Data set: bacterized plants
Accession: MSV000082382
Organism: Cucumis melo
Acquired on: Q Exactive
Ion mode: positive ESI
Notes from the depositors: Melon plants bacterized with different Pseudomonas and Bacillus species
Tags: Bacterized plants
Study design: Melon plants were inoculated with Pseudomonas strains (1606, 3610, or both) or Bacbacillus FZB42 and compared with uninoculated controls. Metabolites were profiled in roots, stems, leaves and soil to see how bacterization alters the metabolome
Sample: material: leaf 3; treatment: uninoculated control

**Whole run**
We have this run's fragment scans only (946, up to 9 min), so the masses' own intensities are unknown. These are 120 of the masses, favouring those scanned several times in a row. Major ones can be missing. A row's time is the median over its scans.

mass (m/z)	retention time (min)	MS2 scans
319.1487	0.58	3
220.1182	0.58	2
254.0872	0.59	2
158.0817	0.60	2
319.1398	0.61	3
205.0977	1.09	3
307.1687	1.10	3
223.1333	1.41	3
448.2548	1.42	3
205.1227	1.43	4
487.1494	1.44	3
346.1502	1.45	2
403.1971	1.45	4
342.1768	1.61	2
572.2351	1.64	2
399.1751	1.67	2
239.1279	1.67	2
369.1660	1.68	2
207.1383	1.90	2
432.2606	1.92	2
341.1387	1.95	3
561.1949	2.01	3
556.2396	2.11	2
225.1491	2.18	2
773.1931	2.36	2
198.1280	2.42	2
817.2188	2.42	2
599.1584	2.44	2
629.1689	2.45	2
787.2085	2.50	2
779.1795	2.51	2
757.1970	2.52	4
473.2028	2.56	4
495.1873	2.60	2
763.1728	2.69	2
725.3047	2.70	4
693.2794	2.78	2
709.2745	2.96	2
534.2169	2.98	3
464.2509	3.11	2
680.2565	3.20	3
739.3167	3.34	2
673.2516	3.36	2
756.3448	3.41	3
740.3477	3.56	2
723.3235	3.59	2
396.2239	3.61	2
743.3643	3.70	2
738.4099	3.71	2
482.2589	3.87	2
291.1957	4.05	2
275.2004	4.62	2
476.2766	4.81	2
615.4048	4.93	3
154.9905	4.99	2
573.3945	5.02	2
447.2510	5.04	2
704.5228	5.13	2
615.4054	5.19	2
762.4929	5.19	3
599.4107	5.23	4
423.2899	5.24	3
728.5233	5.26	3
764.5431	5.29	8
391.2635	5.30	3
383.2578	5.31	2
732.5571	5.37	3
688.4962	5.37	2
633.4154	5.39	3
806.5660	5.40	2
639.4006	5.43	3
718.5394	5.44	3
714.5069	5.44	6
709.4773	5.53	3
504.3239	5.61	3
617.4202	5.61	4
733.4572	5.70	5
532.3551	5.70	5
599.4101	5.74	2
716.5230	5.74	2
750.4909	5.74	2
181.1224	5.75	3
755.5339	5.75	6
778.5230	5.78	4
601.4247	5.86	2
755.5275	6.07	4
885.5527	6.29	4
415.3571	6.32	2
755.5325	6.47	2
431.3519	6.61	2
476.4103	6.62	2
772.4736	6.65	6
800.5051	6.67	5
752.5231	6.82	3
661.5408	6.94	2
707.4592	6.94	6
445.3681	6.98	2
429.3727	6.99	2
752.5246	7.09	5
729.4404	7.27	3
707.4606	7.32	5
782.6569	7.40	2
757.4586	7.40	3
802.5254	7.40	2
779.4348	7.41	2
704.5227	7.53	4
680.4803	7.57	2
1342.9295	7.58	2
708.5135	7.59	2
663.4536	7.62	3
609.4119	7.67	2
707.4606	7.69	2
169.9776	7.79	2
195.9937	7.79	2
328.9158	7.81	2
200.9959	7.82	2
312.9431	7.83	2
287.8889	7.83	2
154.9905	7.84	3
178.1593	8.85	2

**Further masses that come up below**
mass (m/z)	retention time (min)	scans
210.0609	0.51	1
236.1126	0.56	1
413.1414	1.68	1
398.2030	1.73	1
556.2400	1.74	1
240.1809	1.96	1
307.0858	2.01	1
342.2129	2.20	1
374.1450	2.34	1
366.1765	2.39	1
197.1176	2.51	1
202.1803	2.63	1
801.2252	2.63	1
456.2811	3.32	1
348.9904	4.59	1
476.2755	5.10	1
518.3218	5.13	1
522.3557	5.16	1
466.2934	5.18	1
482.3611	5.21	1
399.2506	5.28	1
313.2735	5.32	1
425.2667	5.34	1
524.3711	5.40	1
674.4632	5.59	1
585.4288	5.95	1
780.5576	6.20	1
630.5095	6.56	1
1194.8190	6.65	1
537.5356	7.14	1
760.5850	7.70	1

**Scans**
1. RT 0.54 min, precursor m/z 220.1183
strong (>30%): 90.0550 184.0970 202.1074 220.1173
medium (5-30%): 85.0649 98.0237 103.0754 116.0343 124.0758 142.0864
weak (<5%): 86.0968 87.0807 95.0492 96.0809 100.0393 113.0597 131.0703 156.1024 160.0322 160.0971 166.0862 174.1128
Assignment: pantothenic acid, C9H17NO5, [M+H]+, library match (level 2). SMILES CC(C)(CO)C(O)C(=O)NCCC(=O)O. (Organooxygen compounds).
Fragment ions: 85.0649: C5H9O+ (C4H9NO4 lost); 86.0968: C5H12N+ (C4H6O5 lost); 87.0807: C5H11O+ (C4H7NO4 lost); 90.0550: C3H8NO2+ (C6H10O3 lost); 95.0492: C6H7O+; 98.0237: C4H4NO2+; 100.0393: C4H6NO2+ (C5H12O3 lost); 103.0754: C5H11O2+ (C4H7NO3 lost); 113.0597: C6H9O2+ (C3H9NO3 lost); 116.0343: C4H6NO3+ (C5H12O2 lost); 124.0758: C7H10NO+; 131.0703: C6H11O3+ (C3H7NO2 lost); 142.0864: C7H12NO2+ (C2H6O3 lost); 156.1024: C8H14NO2+ (CH2O2 + H2O lost); 160.0971: C7H14NO3+ (C2H4O2 lost); 166.0862: C9H12NO2+ (3 H2O lost); 174.1128: C8H16NO3+ (CH2O2 lost); 184.0970: C9H14NO3+ (2 H2O lost); 202.1074: C9H16NO4+ (H2O lost); 220.1173: C9H18NO5+ (precursor)

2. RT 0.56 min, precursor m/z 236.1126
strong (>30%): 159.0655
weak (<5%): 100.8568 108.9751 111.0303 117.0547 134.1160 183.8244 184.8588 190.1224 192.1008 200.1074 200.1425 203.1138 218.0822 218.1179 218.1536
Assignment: [M+NH4]+ of C9H14O6, probably triacetin, CC(=O)OCC(COC(C)=O)OC(C)=O. Confidence 0.81.
Possible structures for C9H14O6 [M+NH4]+ (probability): triacetin, CC(=O)OCC(COC(C)=O)OC(C)=O, p=0.81; 1,1-diacetyloxypropan-2-yl acetate, CC(=O)OC(C)C(OC(C)=O)OC(C)=O, p=0.04; not listed, p=0.15
Fragment ions: 159.0655: C7H11O4+ (C2H7NO2 lost)

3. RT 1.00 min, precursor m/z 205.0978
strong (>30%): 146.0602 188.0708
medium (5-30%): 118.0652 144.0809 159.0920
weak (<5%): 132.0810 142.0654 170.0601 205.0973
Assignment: [M+H]+, C11H12N2O2, NC(Cc1c[nH]c2ccccc12)C(=O)O, Tryptophan [level 2] The isomer O=C(O)CNCc1c[nH]c2ccccc12 fits about as well. Belongs to Indoles and derivatives.
Fragment ions: 118.0652: C8H8N+ (C3H5NO2 lost); 132.0810: C9H10N+ (C2H3NO2 lost); 142.0654: C10H8N+ (CH5NO2 lost); 144.0809: C10H10N+ (CH3NO2 lost); 146.0602: C9H8NO+ (C2H5NO lost); 159.0920: C10H11N2+ (CH2O2 lost); 170.0601: C11H8NO+ (H2O + NH3 lost); 188.0708: C11H10NO2+ (NH3 lost); 205.0973: C11H13N2O2+ (precursor)

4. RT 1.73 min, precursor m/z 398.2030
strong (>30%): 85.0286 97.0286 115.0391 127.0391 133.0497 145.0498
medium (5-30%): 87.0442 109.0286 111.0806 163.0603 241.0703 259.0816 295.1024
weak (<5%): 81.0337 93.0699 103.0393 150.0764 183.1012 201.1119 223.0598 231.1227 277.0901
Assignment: Tentatively C=C(C)CCOC1OC(COC2OCC(O)C(O)C2O)C(O)C(O)C1O or a related isomer (C16H28O10, [M+NH4]+). Confidence 0.52. Likely class: Fatty Acyls.
Possible structures for C16H28O10 [M+NH4]+ (probability): C=C(C)CCOC1OC(COC2OCC(O)C(O)C2O)C(O)C(O)C1O, p=0.08; C=C(C)CCOC1OC(COC2OC(CO)C(O)C2O)C(O)C(O)C1O, p=0.05; CCC=CCOC1OC(COC2OCC(O)C(O)C2O)C(O)C(O)C1O, p=0.05; not listed, p=0.82
Fragment ions: 85.0286: C4H5O2+; 87.0442: C4H7O2+; 97.0286: C5H5O2+; 109.0286: C6H5O2+; 111.0806: C7H11O+; 115.0391: C5H7O3+; 127.0391: C6H7O3+; 133.0497: C5H9O4+; 145.0498: C6H9O4+; 150.0764: C5H12NO4+; 163.0603: C6H11O5+; 295.1024: C11H19O9+ (C5H13NO lost)

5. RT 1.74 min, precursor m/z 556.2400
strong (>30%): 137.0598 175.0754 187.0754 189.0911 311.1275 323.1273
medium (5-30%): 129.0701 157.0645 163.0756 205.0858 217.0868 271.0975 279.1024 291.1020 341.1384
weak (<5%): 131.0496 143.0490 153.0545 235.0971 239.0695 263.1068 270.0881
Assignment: Level 2: C26H34O12 | [M+NH4]+ | O1C(CO)C(O)C(O)C(O)C1Oc1ccc(C2OCC(C(O)c3ccc(O)c(OC)c3)C2CO)cc1OC Stereochemistry is not determined. Compound class: Lignans, neolignans and related compounds > Lignan glycosides.
Fragment ions: 137.0598: C8H9O2+; 153.0545: C8H9O3+; 157.0645: C11H9O+; 163.0756: C10H11O2+; 175.0754: C11H11O2+; 187.0754: C12H11O2+; 189.0911: C12H13O2+; 205.0858: C12H13O3+; 217.0868: C13H13O3+; 271.0975: C16H15O4+; 279.1024: C18H15O3+; 291.1020: C19H15O3+

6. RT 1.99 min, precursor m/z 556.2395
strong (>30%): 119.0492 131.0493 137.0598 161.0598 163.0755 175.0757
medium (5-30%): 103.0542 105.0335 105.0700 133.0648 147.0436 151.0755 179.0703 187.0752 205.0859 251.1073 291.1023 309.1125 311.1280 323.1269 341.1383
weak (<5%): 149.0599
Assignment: Tentatively COc1cc(C(OC2OC(CO)C(O)C(O)C2O)C(CO)Oc2ccc(C=CCO)cc2OC)ccc1O or a related isomer (C26H34O12, [M+NH4]+). Confidence 0.53.
Fragment ions: 103.0542: C8H7+; 105.0335: C7H5O+; 105.0700: C8H9+; 119.0492: C8H7O+; 131.0493: C9H7O+; 133.0648: C9H9O+; 137.0598: C8H9O2+; 147.0436: C9H7O2+; 149.0599: C9H9O2+; 151.0755: C9H11O2+; 161.0598: C10H9O2+; 163.0755: C10H11O2+; 175.0757: C11H11O2+; 179.0703: C10H11O3+; 187.0752: C12H11O2+; 205.0859: C12H13O3+; 251.1073: C17H15O2+; 291.1023: C19H15O3+

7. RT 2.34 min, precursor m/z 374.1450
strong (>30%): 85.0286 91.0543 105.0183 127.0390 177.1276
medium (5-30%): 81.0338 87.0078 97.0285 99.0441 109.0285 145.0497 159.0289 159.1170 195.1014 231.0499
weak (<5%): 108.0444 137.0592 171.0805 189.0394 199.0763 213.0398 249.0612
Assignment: Tentatively O=C(O)CC(=O)OCC1OC(OCc2ccccc2)C(O)C(O)C1O or a related isomer (C16H20O9, [M+NH4]+). Confidence 0.64.
Fragment ions: 81.0338: C5H5O+; 85.0286: C4H5O2+; 87.0078: C3H3O3+; 91.0543: C7H7+; 97.0285: C5H5O2+; 99.0441: C5H7O2+; 105.0183: C3H5O4+; 109.0285: C6H5O2+; 127.0390: C6H7O3+; 145.0497: C6H9O4+; 159.0289: C6H7O5+; 159.1170: C12H15+; 171.0805: C12H11O+; 177.1276: C12H17O+ (C4H7NO8 lost); 189.0394: C7H9O6+ (C9H15NO3 lost); 195.1014: C11H15O3+ (C5H9NO6 lost); 231.0499: C9H11O7+ (C7H13NO2 lost)

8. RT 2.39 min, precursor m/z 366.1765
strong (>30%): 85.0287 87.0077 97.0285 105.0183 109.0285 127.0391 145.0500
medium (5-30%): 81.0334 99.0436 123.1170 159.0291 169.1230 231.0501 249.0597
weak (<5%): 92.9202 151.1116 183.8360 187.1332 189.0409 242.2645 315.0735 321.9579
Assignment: Tentatively CCC=CCCOC1OC(COC(=O)CC(=O)O)C(O)C(O)C1O or a related isomer (C15H24O9, [M+NH4]+). Confidence 0.51.
Possible structures for C15H24O9 [M+NH4]+ (probability): CCC=CCCOC1OC(COC(=O)CC(=O)O)C(O)C(O)C1O, p=0.43; not listed, p=0.57
Fragment ions: 81.0334: C5H5O+; 85.0287: C4H5O2+; 87.0077: C3H3O3+; 97.0285: C5H5O2+; 99.0436: C5H7O2+; 105.0183: C3H5O4+; 109.0285: C6H5O2+; 123.1170: C9H15+; 127.0391: C6H7O3+; 145.0500: C6H9O4+; 151.1116: C10H15O+; 159.0291: C6H7O5+; 169.1230: C10H17O2+ (C5H11NO7 lost); 187.1332: C10H19O3+ (C5H9NO6 lost); 249.0597: C9H13O8+ (C6H15NO lost)

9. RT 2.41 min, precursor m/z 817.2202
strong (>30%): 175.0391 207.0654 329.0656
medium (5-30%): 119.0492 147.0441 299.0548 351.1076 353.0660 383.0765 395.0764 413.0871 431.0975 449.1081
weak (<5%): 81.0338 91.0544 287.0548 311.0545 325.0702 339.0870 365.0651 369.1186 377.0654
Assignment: Tentatively 7-O-(6-sinapoylglucosyl)isoorientin, COc1cc(C=CC(=O)OCC2OC(Oc3cc4oc(-c5ccc(O)c(O)c5)cc(=O)c4c(O)c3C3OC(CO)C(O)C(O)C3O)C(O)C(O)C2O)cc(OC)c1O or a related isomer (C38H40O20, [M+H]+). Confidence 0.53. Likely class: Flavonoids.
Possible structures for C38H40O20 [M+H]+ (probability): 7-O-(6-sinapoylglucosyl)isoorientin, COc1cc(C=CC(=O)OCC2OC(Oc3cc4oc(-c5ccc(O)c(O)c5)cc(=O)c4c(O)c3C3OC(CO)C(O)C(O)C3O)C(O)C(O)C2O)cc(OC)c1O, p=0.27; not listed, p=0.73
Fragment ions: 119.0492: C8H7O+; 147.0441: C9H7O2+; 175.0391: C10H7O3+; 207.0654: C11H11O4+; 299.0548: C16H11O6+; 329.0656: C17H13O7+; 351.1076: C17H19O8+; 353.0660: C19H13O7+; 383.0765: C20H15O8+; 395.0764: C21H15O8+; 413.0871: C21H17O9+; 431.0975: C21H19O10+; 449.1081: C21H21O11+

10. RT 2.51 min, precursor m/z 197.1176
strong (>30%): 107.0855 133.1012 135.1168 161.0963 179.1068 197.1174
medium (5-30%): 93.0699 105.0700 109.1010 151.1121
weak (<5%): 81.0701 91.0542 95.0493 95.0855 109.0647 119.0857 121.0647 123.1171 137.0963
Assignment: C11H16O3, seen as [M+H]+. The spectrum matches Loliolide, CC1(C)CC(O)CC2(C)OC(=O)C=C12 (MSI level 2). No standard was run, so an isomer is possible. (Benzofurans).
Fragment ions: 81.0701: C6H9+ (C5H8O3 lost); 91.0542: C7H7+ (C4H10O3 lost); 93.0699: C7H9+ (C4H8O3 lost); 95.0493: C6H7O+ (C5H10O2 lost); 95.0855: C7H11+ (C4H6O3 lost); 105.0700: C8H9+ (C3H8O3 lost); 107.0855: C8H11+ (C3H6O3 lost); 109.0647: C7H9O+ (C4H8O2 lost); 109.1010: C8H13+ (C3H4O3 lost); 119.0857: C9H11+ (C2H6O3 lost); 121.0647: C8H9O+ (C3H8O2 lost); 123.1171: C9H15+ (C2H2O3 lost); 133.1012: C10H13+ (CH2O2 + H2O lost); 135.1168: C10H15+ (CH2O3 lost); 137.0963: C9H13O+ (C2H4O2 lost); 151.1121: C10H15O+ (CH2O2 lost); 161.0963: C11H13O+ (2 H2O lost); 179.1068: C11H15O2+ (H2O lost); 197.1174: C11H17O3+ (precursor)

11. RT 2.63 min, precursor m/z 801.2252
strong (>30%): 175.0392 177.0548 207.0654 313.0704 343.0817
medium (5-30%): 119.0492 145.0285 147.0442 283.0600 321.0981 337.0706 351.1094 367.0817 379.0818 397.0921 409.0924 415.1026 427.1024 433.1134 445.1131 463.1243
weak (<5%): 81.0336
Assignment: Tentatively 6'''-O-Sinapoylsaponarin, COc1cc(C=CC(=O)OCC2OC(Oc3cc4oc(-c5ccc(O)cc5)cc(=O)c4c(O)c3C3OC(CO)C(O)C(O)C3O)C(O)C(O)C2O)cc(OC)c1O or a related isomer (C38H40O19, [M+H]+). Confidence 0.52. Likely class: Flavonoids.
Possible structures for C38H40O19 [M+H]+ (probability): 6'''-O-Sinapoylsaponarin, COc1cc(C=CC(=O)OCC2OC(Oc3cc4oc(-c5ccc(O)cc5)cc(=O)c4c(O)c3C3OC(CO)C(O)C(O)C3O)C(O)C(O)C2O)cc(OC)c1O, p=0.15; 2''-O-(6-sinapoylglucosyl)isovitexin, COc1cc(C=CC(=O)OCC2OC(OC3C(c4c(O)cc5oc(-c6ccc(O)cc6)cc(=O)c5c4O)OC(CO)C(O)C3O)C(O)C(O)C2O)cc(OC)c1O, p=0.09; not listed, p=0.76
Fragment ions: 119.0492: C8H7O+; 145.0285: C9H5O2+; 147.0442: C9H7O2+; 175.0392: C10H7O3+; 177.0548: C10H9O3+; 207.0654: C11H11O4+; 283.0600: C16H11O5+; 313.0704: C17H13O6+; 321.0981: C16H17O7+; 337.0706: C19H13O6+; 343.0817: C18H15O7+; 351.1094: C17H19O8+; 367.0817: C20H15O7+; 379.0818: C21H15O7+; 397.0921: C21H17O8+; 409.0924: C22H17O8+; 415.1026: C21H19O9+; 427.1024: C22H19O9+; 433.1134: C21H21O10+; 445.1131: C22H21O10+; 463.1243: C22H23O11+

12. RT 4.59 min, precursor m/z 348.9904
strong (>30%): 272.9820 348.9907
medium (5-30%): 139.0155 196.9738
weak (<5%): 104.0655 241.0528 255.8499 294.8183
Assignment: Likely Tris(1-chloro-2-propyl)phosphate, CC(CCl)OP(=O)(OC(C)CCl)OC(C)CCl or a close isomer (C9H18Cl3O4P, [M+Na]+). Confidence 0.76. Likely class: Organic phosphoric acids and derivatives.
Possible structures for C9H18Cl3O4P [M+Na]+ (probability): Tris(1-chloro-2-propyl)phosphate, CC(CCl)OP(=O)(OC(C)CCl)OC(C)CCl, p=0.48; Tris(3-chloropropyl) phosphate, O=P(OCCCCl)(OCCCCl)OCCCCl, p=0.07; bis(1-chloropropan-2-yl) 2-chloropropyl phosphate, CC(Cl)COP(=O)(OC(C)CCl)OC(C)CCl, p=0.06; Tris(2-chloropropyl) phosphate, CC(Cl)COP(=O)(OCC(C)Cl)OCC(C)Cl, p=0.06; not listed, p=0.33

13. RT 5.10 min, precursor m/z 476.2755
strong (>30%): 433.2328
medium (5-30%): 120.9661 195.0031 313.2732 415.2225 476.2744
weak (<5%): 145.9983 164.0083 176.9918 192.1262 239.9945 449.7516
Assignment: LPE 16:0, C21H44NO7P, [M+Na]+ (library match). Branching and the place of the chain on the backbone are not determined. Compound class: lysophosphatidylethanolamine.
Fragment ions: 145.9983: C2H6NNaO3P+; 164.0083: C2H8NNaO4P+; 176.9918: C3H7NaO5P+; 195.0031: C3H9NaO6P+; 313.2732: C19H37O3+ (C2H7NNaO4P lost); 415.2225: C19H37NaO6P+ (C2H7NO lost); 433.2328: C19H39NaO7P+ (C2H5N lost); 476.2744: C21H44NNaO7P+ (precursor)

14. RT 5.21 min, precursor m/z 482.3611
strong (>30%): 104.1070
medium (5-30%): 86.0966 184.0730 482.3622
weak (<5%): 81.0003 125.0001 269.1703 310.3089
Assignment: Likely the lipid LPC O-16:0 (C24H52NO6P, [M+H]+). Confidence 0.84.
Fragment ions: 86.0966: C5H12N+; 104.1070: C5H14NO+; 184.0730: C5H15NO4P+; 482.3622: C24H53NO6P+ (precursor)

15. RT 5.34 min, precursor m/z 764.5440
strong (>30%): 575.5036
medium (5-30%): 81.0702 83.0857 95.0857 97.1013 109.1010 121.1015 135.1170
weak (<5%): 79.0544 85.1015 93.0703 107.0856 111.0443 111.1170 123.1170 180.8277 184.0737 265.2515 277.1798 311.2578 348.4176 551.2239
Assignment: Fragments are those of a phosphatidylglycerol (or its isomer BMP). Mass fits PG 34:2, C40H75O10P, as [M+NH4]+. Sum composition; the individual chains are not resolved.
Fragment ions: 81.0702: C6H9+; 83.0857: C6H11+; 93.0703: C7H9+; 95.0857: C7H11+; 97.1013: C7H13+; 109.1010: C8H13+; 111.1170: C8H15+; 121.1015: C9H13+; 135.1170: C10H15+; 575.5036: C37H67O4+

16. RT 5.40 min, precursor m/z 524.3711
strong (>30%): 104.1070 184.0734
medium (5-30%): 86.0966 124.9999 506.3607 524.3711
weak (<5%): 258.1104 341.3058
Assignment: Level 3: LPC 18:0 | C26H54NO7P | [M+H]+. Branching and the place of the chain on the backbone are not determined.
Fragment ions: 86.0966: C5H12N+; 104.1070: C5H14NO+; 124.9999: C2H6O4P+; 184.0734: C5H15NO4P+; 506.3607: C26H53NO6P+ (H2O lost); 524.3711: C26H55NO7P+ (precursor)

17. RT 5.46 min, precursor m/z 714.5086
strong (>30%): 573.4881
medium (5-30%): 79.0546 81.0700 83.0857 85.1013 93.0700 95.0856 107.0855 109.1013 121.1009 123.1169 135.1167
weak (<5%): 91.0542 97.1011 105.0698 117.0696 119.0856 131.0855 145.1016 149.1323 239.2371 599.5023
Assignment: Level 3: PE 34:3 | C39H72NO8P | [M+H]+.
Fragment ions: 79.0546: C6H7+; 81.0700: C6H9+; 83.0857: C6H11+; 85.1013: C6H13+; 91.0542: C7H7+; 93.0700: C7H9+; 95.0856: C7H11+; 97.1011: C7H13+; 105.0698: C8H9+; 107.0855: C8H11+; 109.1013: C8H13+; 121.1009: C9H13+; 123.1169: C9H15+; 135.1167: C10H15+; 573.4881: C37H65O4+ (C2H8NO4P lost)

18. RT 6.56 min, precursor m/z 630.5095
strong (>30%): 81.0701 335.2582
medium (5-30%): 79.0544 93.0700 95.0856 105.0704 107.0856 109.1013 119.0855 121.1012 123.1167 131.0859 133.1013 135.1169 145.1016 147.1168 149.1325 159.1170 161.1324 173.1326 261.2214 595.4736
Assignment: The fragments point to diacylglycerol: DG 18:3_18:3, C39H64O5, [M+NH4]+. Double-bond positions are not determined.
Fragment ions: 79.0544: C6H7+; 81.0701: C6H9+; 93.0700: C7H9+; 95.0856: C7H11+; 105.0704: C8H9+; 107.0856: C8H11+; 109.1013: C8H13+; 119.0855: C9H11+; 121.1012: C9H13+; 123.1167: C9H15+; 131.0859: C10H11+; 133.1013: C10H13+; 135.1169: C10H15+; 145.1016: C11H13+; 147.1168: C11H15+; 149.1325: C11H17+; 159.1170: C12H15+; 161.1324: C12H17+; 173.1326: C13H17+; 261.2214: C18H29O+; 335.2582: C21H35O3+; 595.4736: C39H63O4+ (H2O + NH3 lost)

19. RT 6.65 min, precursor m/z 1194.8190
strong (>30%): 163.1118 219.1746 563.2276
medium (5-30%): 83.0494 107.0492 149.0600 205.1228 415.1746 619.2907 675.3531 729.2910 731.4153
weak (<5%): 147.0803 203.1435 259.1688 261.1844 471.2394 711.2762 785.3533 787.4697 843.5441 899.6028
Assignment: [M+NH4]+ of C73H108O12, probably Antioxidant 1010, CC(C)(C)c1cc(CCC(=O)OCC(COC(=O)CCc2cc(C(C)(C)C)c(O)c(C(C)(C)C)c2)(COC(=O)CCc2cc(C(C)(C)C)c(O)c(C(C)(C)C)c2)COC(=O)CCc2cc(C(C)(C)C)c(O)c(C(C)(C)C)c2)cc(C(C)(C)C)c1O. Confidence 0.85.
Possible structures for C73H108O12 [M+NH4]+ (probability): Antioxidant 1010, CC(C)(C)c1cc(CCC(=O)OCC(COC(=O)CCc2cc(C(C)(C)C)c(O)c(C(C)(C)C)c2)(COC(=O)CCc2cc(C(C)(C)C)c(O)c(C(C)(C)C)c2)COC(=O)CCc2cc(C(C)(C)C)c(O)c(C(C)(C)C)c2)cc(C(C)(C)C)c1O, p=0.85; not listed, p=0.15
Fragment ions: 83.0494: C5H7O+; 107.0492: C7H7O+ hydroxybenzyl; 149.0600: C9H9O2+; 163.1118: C11H15O+; 205.1228: C13H17O2+; 219.1746: C15H23O+; 415.1746: C23H27O7+; 675.3531: C40H51O9+; 729.2910: C41H45O12+; 731.4153: C44H59O9+

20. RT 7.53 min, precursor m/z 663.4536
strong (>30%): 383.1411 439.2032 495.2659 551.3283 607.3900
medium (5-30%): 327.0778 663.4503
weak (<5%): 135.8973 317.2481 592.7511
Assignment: [M+H]+, C42H63O4P, CC(C)(C)c1ccc(OP(=O)(Oc2ccc(C(C)(C)C)cc2C(C)(C)C)Oc2ccc(C(C)(C)C)cc2C(C)(C)C)c(C(C)(C)C)c1, Tris(2,4-di-tert-butylphenyl)phosphate [level 2]. Class: Organic acids and derivatives / Organic phosphoric acids and derivatives.
Fragment ions: 383.1411: C22H24O4P+; 439.2032: C26H32O4P+; 495.2659: C30H40O4P+ (C12H24 lost); 551.3283: C34H48O4P+ (C8H16 lost); 607.3900: C38H56O4P+ (C4H8 lost); 663.4503: C42H64O4P+ (precursor)

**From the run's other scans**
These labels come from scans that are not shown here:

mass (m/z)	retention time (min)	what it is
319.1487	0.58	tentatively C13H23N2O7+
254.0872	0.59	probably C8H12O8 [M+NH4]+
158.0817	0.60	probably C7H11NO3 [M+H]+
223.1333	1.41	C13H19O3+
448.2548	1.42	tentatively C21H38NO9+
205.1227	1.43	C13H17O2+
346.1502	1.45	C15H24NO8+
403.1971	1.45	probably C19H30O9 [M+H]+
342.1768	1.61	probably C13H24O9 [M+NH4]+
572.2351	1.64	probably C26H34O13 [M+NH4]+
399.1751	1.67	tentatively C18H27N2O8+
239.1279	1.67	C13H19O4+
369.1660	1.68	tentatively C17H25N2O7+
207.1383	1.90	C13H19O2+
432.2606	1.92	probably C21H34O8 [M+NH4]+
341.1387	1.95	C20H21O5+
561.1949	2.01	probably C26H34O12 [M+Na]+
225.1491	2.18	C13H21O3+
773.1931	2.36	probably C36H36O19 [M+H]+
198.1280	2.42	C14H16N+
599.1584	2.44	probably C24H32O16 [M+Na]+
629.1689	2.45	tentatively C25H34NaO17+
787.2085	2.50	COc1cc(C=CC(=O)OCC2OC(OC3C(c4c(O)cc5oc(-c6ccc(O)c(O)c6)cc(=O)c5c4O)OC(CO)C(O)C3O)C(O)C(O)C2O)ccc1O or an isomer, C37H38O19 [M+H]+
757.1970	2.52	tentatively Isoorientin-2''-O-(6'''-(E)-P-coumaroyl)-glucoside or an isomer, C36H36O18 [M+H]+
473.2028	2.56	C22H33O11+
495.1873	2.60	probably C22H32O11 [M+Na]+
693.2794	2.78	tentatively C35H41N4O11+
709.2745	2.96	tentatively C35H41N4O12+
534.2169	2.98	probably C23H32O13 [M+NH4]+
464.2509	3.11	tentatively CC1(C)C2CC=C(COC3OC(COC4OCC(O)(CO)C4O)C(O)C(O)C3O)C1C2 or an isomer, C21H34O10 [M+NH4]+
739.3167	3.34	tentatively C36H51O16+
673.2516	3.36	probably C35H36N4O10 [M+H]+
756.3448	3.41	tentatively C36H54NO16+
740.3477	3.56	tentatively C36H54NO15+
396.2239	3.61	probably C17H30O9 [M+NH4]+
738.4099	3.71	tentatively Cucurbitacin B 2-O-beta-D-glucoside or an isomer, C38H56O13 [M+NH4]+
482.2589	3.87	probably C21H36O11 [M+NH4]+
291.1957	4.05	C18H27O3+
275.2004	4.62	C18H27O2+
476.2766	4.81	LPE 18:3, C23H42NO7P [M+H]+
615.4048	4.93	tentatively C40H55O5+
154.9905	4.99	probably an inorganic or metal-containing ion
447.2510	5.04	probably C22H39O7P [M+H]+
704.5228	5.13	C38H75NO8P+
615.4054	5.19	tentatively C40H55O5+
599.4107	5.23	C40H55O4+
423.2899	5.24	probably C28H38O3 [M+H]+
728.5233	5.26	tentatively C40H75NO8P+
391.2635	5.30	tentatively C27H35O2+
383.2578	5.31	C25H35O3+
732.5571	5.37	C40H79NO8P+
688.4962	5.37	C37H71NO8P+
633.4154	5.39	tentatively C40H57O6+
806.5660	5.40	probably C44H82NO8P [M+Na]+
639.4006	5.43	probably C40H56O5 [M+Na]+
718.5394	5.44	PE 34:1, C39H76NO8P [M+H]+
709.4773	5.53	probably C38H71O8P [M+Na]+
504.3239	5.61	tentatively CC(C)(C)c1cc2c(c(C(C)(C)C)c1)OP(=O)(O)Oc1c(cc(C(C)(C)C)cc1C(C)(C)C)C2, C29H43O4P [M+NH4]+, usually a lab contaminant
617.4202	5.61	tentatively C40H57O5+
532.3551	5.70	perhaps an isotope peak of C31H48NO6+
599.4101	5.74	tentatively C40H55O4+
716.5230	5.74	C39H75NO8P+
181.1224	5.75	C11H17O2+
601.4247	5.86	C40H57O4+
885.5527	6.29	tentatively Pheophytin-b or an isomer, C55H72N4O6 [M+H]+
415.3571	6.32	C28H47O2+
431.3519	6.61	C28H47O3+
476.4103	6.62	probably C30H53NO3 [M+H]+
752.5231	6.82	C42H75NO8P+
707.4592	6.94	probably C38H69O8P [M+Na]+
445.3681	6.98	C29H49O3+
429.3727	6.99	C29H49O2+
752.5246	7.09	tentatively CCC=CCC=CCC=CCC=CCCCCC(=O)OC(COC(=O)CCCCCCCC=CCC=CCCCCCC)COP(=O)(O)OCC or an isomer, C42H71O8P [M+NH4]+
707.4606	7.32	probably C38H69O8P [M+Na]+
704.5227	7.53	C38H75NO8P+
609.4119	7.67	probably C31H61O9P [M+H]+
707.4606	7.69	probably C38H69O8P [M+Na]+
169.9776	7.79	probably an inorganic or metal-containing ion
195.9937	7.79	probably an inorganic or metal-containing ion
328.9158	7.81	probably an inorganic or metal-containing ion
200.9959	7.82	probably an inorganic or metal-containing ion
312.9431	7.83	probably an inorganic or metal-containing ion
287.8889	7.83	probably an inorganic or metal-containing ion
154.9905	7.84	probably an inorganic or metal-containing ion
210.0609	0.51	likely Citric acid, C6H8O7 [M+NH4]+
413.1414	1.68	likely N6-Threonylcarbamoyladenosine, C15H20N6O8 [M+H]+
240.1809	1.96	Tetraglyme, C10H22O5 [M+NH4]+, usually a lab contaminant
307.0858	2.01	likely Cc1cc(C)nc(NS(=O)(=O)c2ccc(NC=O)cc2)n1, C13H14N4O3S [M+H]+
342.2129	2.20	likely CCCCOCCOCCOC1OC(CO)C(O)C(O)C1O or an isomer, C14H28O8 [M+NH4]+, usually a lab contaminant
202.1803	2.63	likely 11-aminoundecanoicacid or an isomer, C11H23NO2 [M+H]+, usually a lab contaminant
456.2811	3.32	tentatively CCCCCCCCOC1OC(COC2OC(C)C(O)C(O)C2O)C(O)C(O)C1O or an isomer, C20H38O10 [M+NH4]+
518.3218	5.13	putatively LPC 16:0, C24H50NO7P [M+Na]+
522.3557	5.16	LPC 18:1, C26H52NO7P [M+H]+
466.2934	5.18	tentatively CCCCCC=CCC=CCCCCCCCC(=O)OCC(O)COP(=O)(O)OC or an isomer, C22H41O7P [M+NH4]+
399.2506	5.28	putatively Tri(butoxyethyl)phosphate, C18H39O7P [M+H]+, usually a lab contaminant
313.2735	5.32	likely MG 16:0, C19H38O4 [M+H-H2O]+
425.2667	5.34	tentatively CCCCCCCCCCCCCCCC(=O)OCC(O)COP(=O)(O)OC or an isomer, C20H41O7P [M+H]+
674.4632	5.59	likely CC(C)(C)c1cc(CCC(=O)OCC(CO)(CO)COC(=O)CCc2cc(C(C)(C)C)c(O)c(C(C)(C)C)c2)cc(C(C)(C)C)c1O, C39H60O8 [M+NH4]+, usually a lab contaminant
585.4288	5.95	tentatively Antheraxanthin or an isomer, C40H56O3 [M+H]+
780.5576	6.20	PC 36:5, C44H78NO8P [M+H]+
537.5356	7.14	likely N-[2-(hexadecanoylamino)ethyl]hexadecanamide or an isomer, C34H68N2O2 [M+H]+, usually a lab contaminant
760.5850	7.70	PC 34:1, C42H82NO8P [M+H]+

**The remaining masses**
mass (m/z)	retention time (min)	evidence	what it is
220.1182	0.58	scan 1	putatively pantothenic acid, C9H17NO5 [M+H]+
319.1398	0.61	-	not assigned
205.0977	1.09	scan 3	putatively Tryptophan or an isomer, C11H12N2O2 [M+H]+
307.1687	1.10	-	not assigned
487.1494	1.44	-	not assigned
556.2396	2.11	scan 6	tentatively COc1cc(C(OC2OC(CO)C(O)C(O)C2O)C(CO)Oc2ccc(C=CCO)cc2OC)ccc1O or an isomer, C26H34O12 [M+NH4]+
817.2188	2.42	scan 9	tentatively 7-O-(6-sinapoylglucosyl)isoorientin or an isomer, C38H40O20 [M+H]+
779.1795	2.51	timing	probably [M+Na]+ of the molecule that gives 757.1970 (C36H36O18)
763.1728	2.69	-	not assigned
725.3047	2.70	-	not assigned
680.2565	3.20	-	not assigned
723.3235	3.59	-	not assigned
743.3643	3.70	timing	probably [M+Na]+ of the molecule that gives 738.4099 (tentatively Cucurbitacin B 2-O-beta-D-glucoside or an isomer)
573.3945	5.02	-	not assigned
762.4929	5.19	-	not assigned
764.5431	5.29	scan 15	PG 34:2 or its isomer BMP, C40H75O10P [M+NH4]+
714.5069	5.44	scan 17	PE 34:3, C39H72NO8P [M+H]+
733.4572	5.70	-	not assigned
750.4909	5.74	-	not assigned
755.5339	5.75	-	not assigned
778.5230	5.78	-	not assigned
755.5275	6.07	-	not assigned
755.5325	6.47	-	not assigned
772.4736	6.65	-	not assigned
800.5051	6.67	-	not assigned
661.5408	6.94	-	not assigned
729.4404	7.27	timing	probably [M+2Na-H]+ of the molecule that gives 707.4606 (C38H69O8P)
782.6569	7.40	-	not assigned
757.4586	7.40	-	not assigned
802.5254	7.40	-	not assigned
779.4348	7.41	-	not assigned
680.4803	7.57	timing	probably [M+NH4]+ of the molecule that gives 663.4536 (putatively Tris(2,4-di-tert-butylphenyl)phosphate), usually a lab contaminant
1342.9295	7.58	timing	probably [2M+NH4]+ of the molecule that gives 663.4536 (putatively Tris(2,4-di-tert-butylphenyl)phosphate), usually a lab contaminant
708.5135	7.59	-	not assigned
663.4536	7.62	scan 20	putatively Tris(2,4-di-tert-butylphenyl)phosphate, C42H63O4P [M+H]+, usually a lab contaminant
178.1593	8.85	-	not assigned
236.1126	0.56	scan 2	likely triacetin, C9H14O6 [M+NH4]+
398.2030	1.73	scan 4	tentatively C=C(C)CCOC1OC(COC2OCC(O)C(O)C2O)C(O)C(O)C1O or an isomer, C16H28O10 [M+NH4]+
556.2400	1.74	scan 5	putatively COc1cc(C(O)C2COC(c3ccc(OC4OC(CO)C(O)C(O)C4O)c(OC)c3)C2CO)ccc1O or an isomer, C26H34O12 [M+NH4]+
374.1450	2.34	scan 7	tentatively O=C(O)CC(=O)OCC1OC(OCc2ccccc2)C(O)C(O)C1O or an isomer, C16H20O9 [M+NH4]+
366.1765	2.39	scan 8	tentatively CCC=CCCOC1OC(COC(=O)CC(=O)O)C(O)C(O)C1O or an isomer, C15H24O9 [M+NH4]+
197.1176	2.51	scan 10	putatively Loliolide, C11H16O3 [M+H]+
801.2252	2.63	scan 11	tentatively 6'''-O-Sinapoylsaponarin or an isomer, C38H40O19 [M+H]+
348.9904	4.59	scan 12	likely Tris(1-chloro-2-propyl)phosphate or an isomer, C9H18Cl3O4P [M+Na]+, usually a lab contaminant
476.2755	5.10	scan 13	putatively LPE 16:0, C21H44NO7P [M+Na]+
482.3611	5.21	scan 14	likely LPC O-16:0, C24H52NO6P [M+H]+
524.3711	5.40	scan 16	LPC 18:0, C26H54NO7P [M+H]+
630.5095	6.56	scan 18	DG 18:3_18:3, C39H64O5 [M+NH4]+
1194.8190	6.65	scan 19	likely Antioxidant 1010, C73H108O12 [M+NH4]+, usually a lab contaminant

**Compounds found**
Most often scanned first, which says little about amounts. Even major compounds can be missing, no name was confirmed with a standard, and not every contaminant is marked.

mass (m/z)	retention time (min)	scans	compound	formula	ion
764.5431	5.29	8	PG 34:2 or its isomer BMP	C40H75O10P	[M+NH4]+
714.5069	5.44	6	PE 34:3	C39H72NO8P	[M+H]+
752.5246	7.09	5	tentatively CCC=CCC=CCC=CCC=CCCCCC(=O)OC(COC(=O)CCCCCCCC=CCC=CCCCCCC)COP(=O)(O)OCC or an isomer	C42H71O8P	[M+NH4]+
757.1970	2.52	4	tentatively Isoorientin-2''-O-(6'''-(E)-P-coumaroyl)-glucoside or an isomer	C36H36O18	[M+H]+
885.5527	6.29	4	tentatively Pheophytin-b or an isomer	C55H72N4O6	[M+H]+
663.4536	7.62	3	putatively Tris(2,4-di-tert-butylphenyl)phosphate, usually a lab contaminant	C42H63O4P	[M+H]+
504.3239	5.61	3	tentatively CC(C)(C)c1cc2c(c(C(C)(C)C)c1)OP(=O)(O)Oc1c(cc(C(C)(C)C)cc1C(C)(C)C)C2, usually a lab contaminant	C29H43O4P	[M+NH4]+
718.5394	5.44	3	PE 34:1	C39H76NO8P	[M+H]+
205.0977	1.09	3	putatively Tryptophan or an isomer	C11H12N2O2	[M+H]+
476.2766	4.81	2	LPE 18:3	C23H42NO7P	[M+H]+
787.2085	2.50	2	COc1cc(C=CC(=O)OCC2OC(OC3C(c4c(O)cc5oc(-c6ccc(O)c(O)c6)cc(=O)c5c4O)OC(CO)C(O)C3O)C(O)C(O)C2O)ccc1O or an isomer	C37H38O19	[M+H]+
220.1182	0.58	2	putatively pantothenic acid	C9H17NO5	[M+H]+
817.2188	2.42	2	tentatively 7-O-(6-sinapoylglucosyl)isoorientin or an isomer	C38H40O20	[M+H]+
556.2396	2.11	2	tentatively COc1cc(C(OC2OC(CO)C(O)C(O)C2O)C(CO)Oc2ccc(C=CCO)cc2OC)ccc1O or an isomer	C26H34O12	[M+NH4]+
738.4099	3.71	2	tentatively Cucurbitacin B 2-O-beta-D-glucoside or an isomer	C38H56O13	[M+NH4]+
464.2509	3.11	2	tentatively CC1(C)C2CC=C(COC3OC(COC4OCC(O)(CO)C4O)C(O)C(O)C3O)C1C2 or an isomer	C21H34O10	[M+NH4]+
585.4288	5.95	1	tentatively Antheraxanthin or an isomer	C40H56O3	[M+H]+
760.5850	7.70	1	PC 34:1	C42H82NO8P	[M+H]+
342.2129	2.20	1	likely CCCCOCCOCCOC1OC(CO)C(O)C(O)C1O or an isomer, usually a lab contaminant	C14H28O8	[M+NH4]+
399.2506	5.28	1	putatively Tri(butoxyethyl)phosphate, usually a lab contaminant	C18H39O7P	[M+H]+
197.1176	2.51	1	putatively Loliolide	C11H16O3	[M+H]+
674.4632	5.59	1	likely CC(C)(C)c1cc(CCC(=O)OCC(CO)(CO)COC(=O)CCc2cc(C(C)(C)C)c(O)c(C(C)(C)C)c2)cc(C(C)(C)C)c1O, usually a lab contaminant	C39H60O8	[M+NH4]+
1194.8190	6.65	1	likely Antioxidant 1010, usually a lab contaminant	C73H108O12	[M+NH4]+
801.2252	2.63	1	tentatively 6'''-O-Sinapoylsaponarin or an isomer	C38H40O19	[M+H]+
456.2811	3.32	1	tentatively CCCCCCCCOC1OC(COC2OC(C)C(O)C(O)C2O)C(O)C(O)C1O or an isomer	C20H38O10	[M+NH4]+
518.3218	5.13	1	putatively LPC 16:0	C24H50NO7P	[M+Na]+
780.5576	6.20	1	PC 36:5	C44H78NO8P	[M+H]+
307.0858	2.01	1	likely Cc1cc(C)nc(NS(=O)(=O)c2ccc(NC=O)cc2)n1	C13H14N4O3S	[M+H]+
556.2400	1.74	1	putatively COc1cc(C(O)C2COC(c3ccc(OC4OC(CO)C(O)C(O)C4O)c(OC)c3)C2CO)ccc1O or an isomer	C26H34O12	[M+NH4]+
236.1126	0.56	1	likely triacetin	C9H14O6	[M+NH4]+
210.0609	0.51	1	likely Citric acid	C6H8O7	[M+NH4]+
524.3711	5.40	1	LPC 18:0	C26H54NO7P	[M+H]+
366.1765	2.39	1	tentatively CCC=CCCOC1OC(COC(=O)CC(=O)O)C(O)C(O)C1O or an isomer	C15H24O9	[M+NH4]+
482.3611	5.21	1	likely LPC O-16:0	C24H52NO6P	[M+H]+
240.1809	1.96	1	Tetraglyme, usually a lab contaminant	C10H22O5	[M+NH4]+
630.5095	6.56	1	DG 18:3_18:3	C39H64O5	[M+NH4]+
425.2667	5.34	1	tentatively CCCCCCCCCCCCCCCC(=O)OCC(O)COP(=O)(O)OC or an isomer	C20H41O7P	[M+H]+
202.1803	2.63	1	likely 11-aminoundecanoicacid or an isomer, usually a lab contaminant	C11H23NO2	[M+H]+
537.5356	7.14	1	likely N-[2-(hexadecanoylamino)ethyl]hexadecanamide or an isomer, usually a lab contaminant	C34H68N2O2	[M+H]+
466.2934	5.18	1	tentatively CCCCCC=CCC=CCCCCCCCC(=O)OCC(O)COP(=O)(O)OC or an isomer	C22H41O7P	[M+NH4]+
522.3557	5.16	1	LPC 18:1	C26H52NO7P	[M+H]+
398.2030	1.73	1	tentatively C=C(C)CCOC1OC(COC2OCC(O)C(O)C2O)C(O)C(O)C1O or an isomer	C16H28O10	[M+NH4]+
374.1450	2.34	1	tentatively O=C(O)CC(=O)OCC1OC(OCc2ccccc2)C(O)C(O)C1O or an isomer	C16H20O9	[M+NH4]+
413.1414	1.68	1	likely N6-Threonylcarbamoyladenosine	C15H20N6O8	[M+H]+
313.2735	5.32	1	likely MG 16:0	C19H38O4	[M+H-H2O]+
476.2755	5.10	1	putatively LPE 16:0	C21H44NO7P	[M+Na]+
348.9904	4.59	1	likely Tris(1-chloro-2-propyl)phosphate or an isomer, usually a lab contaminant	C9H18Cl3O4P	[M+Na]+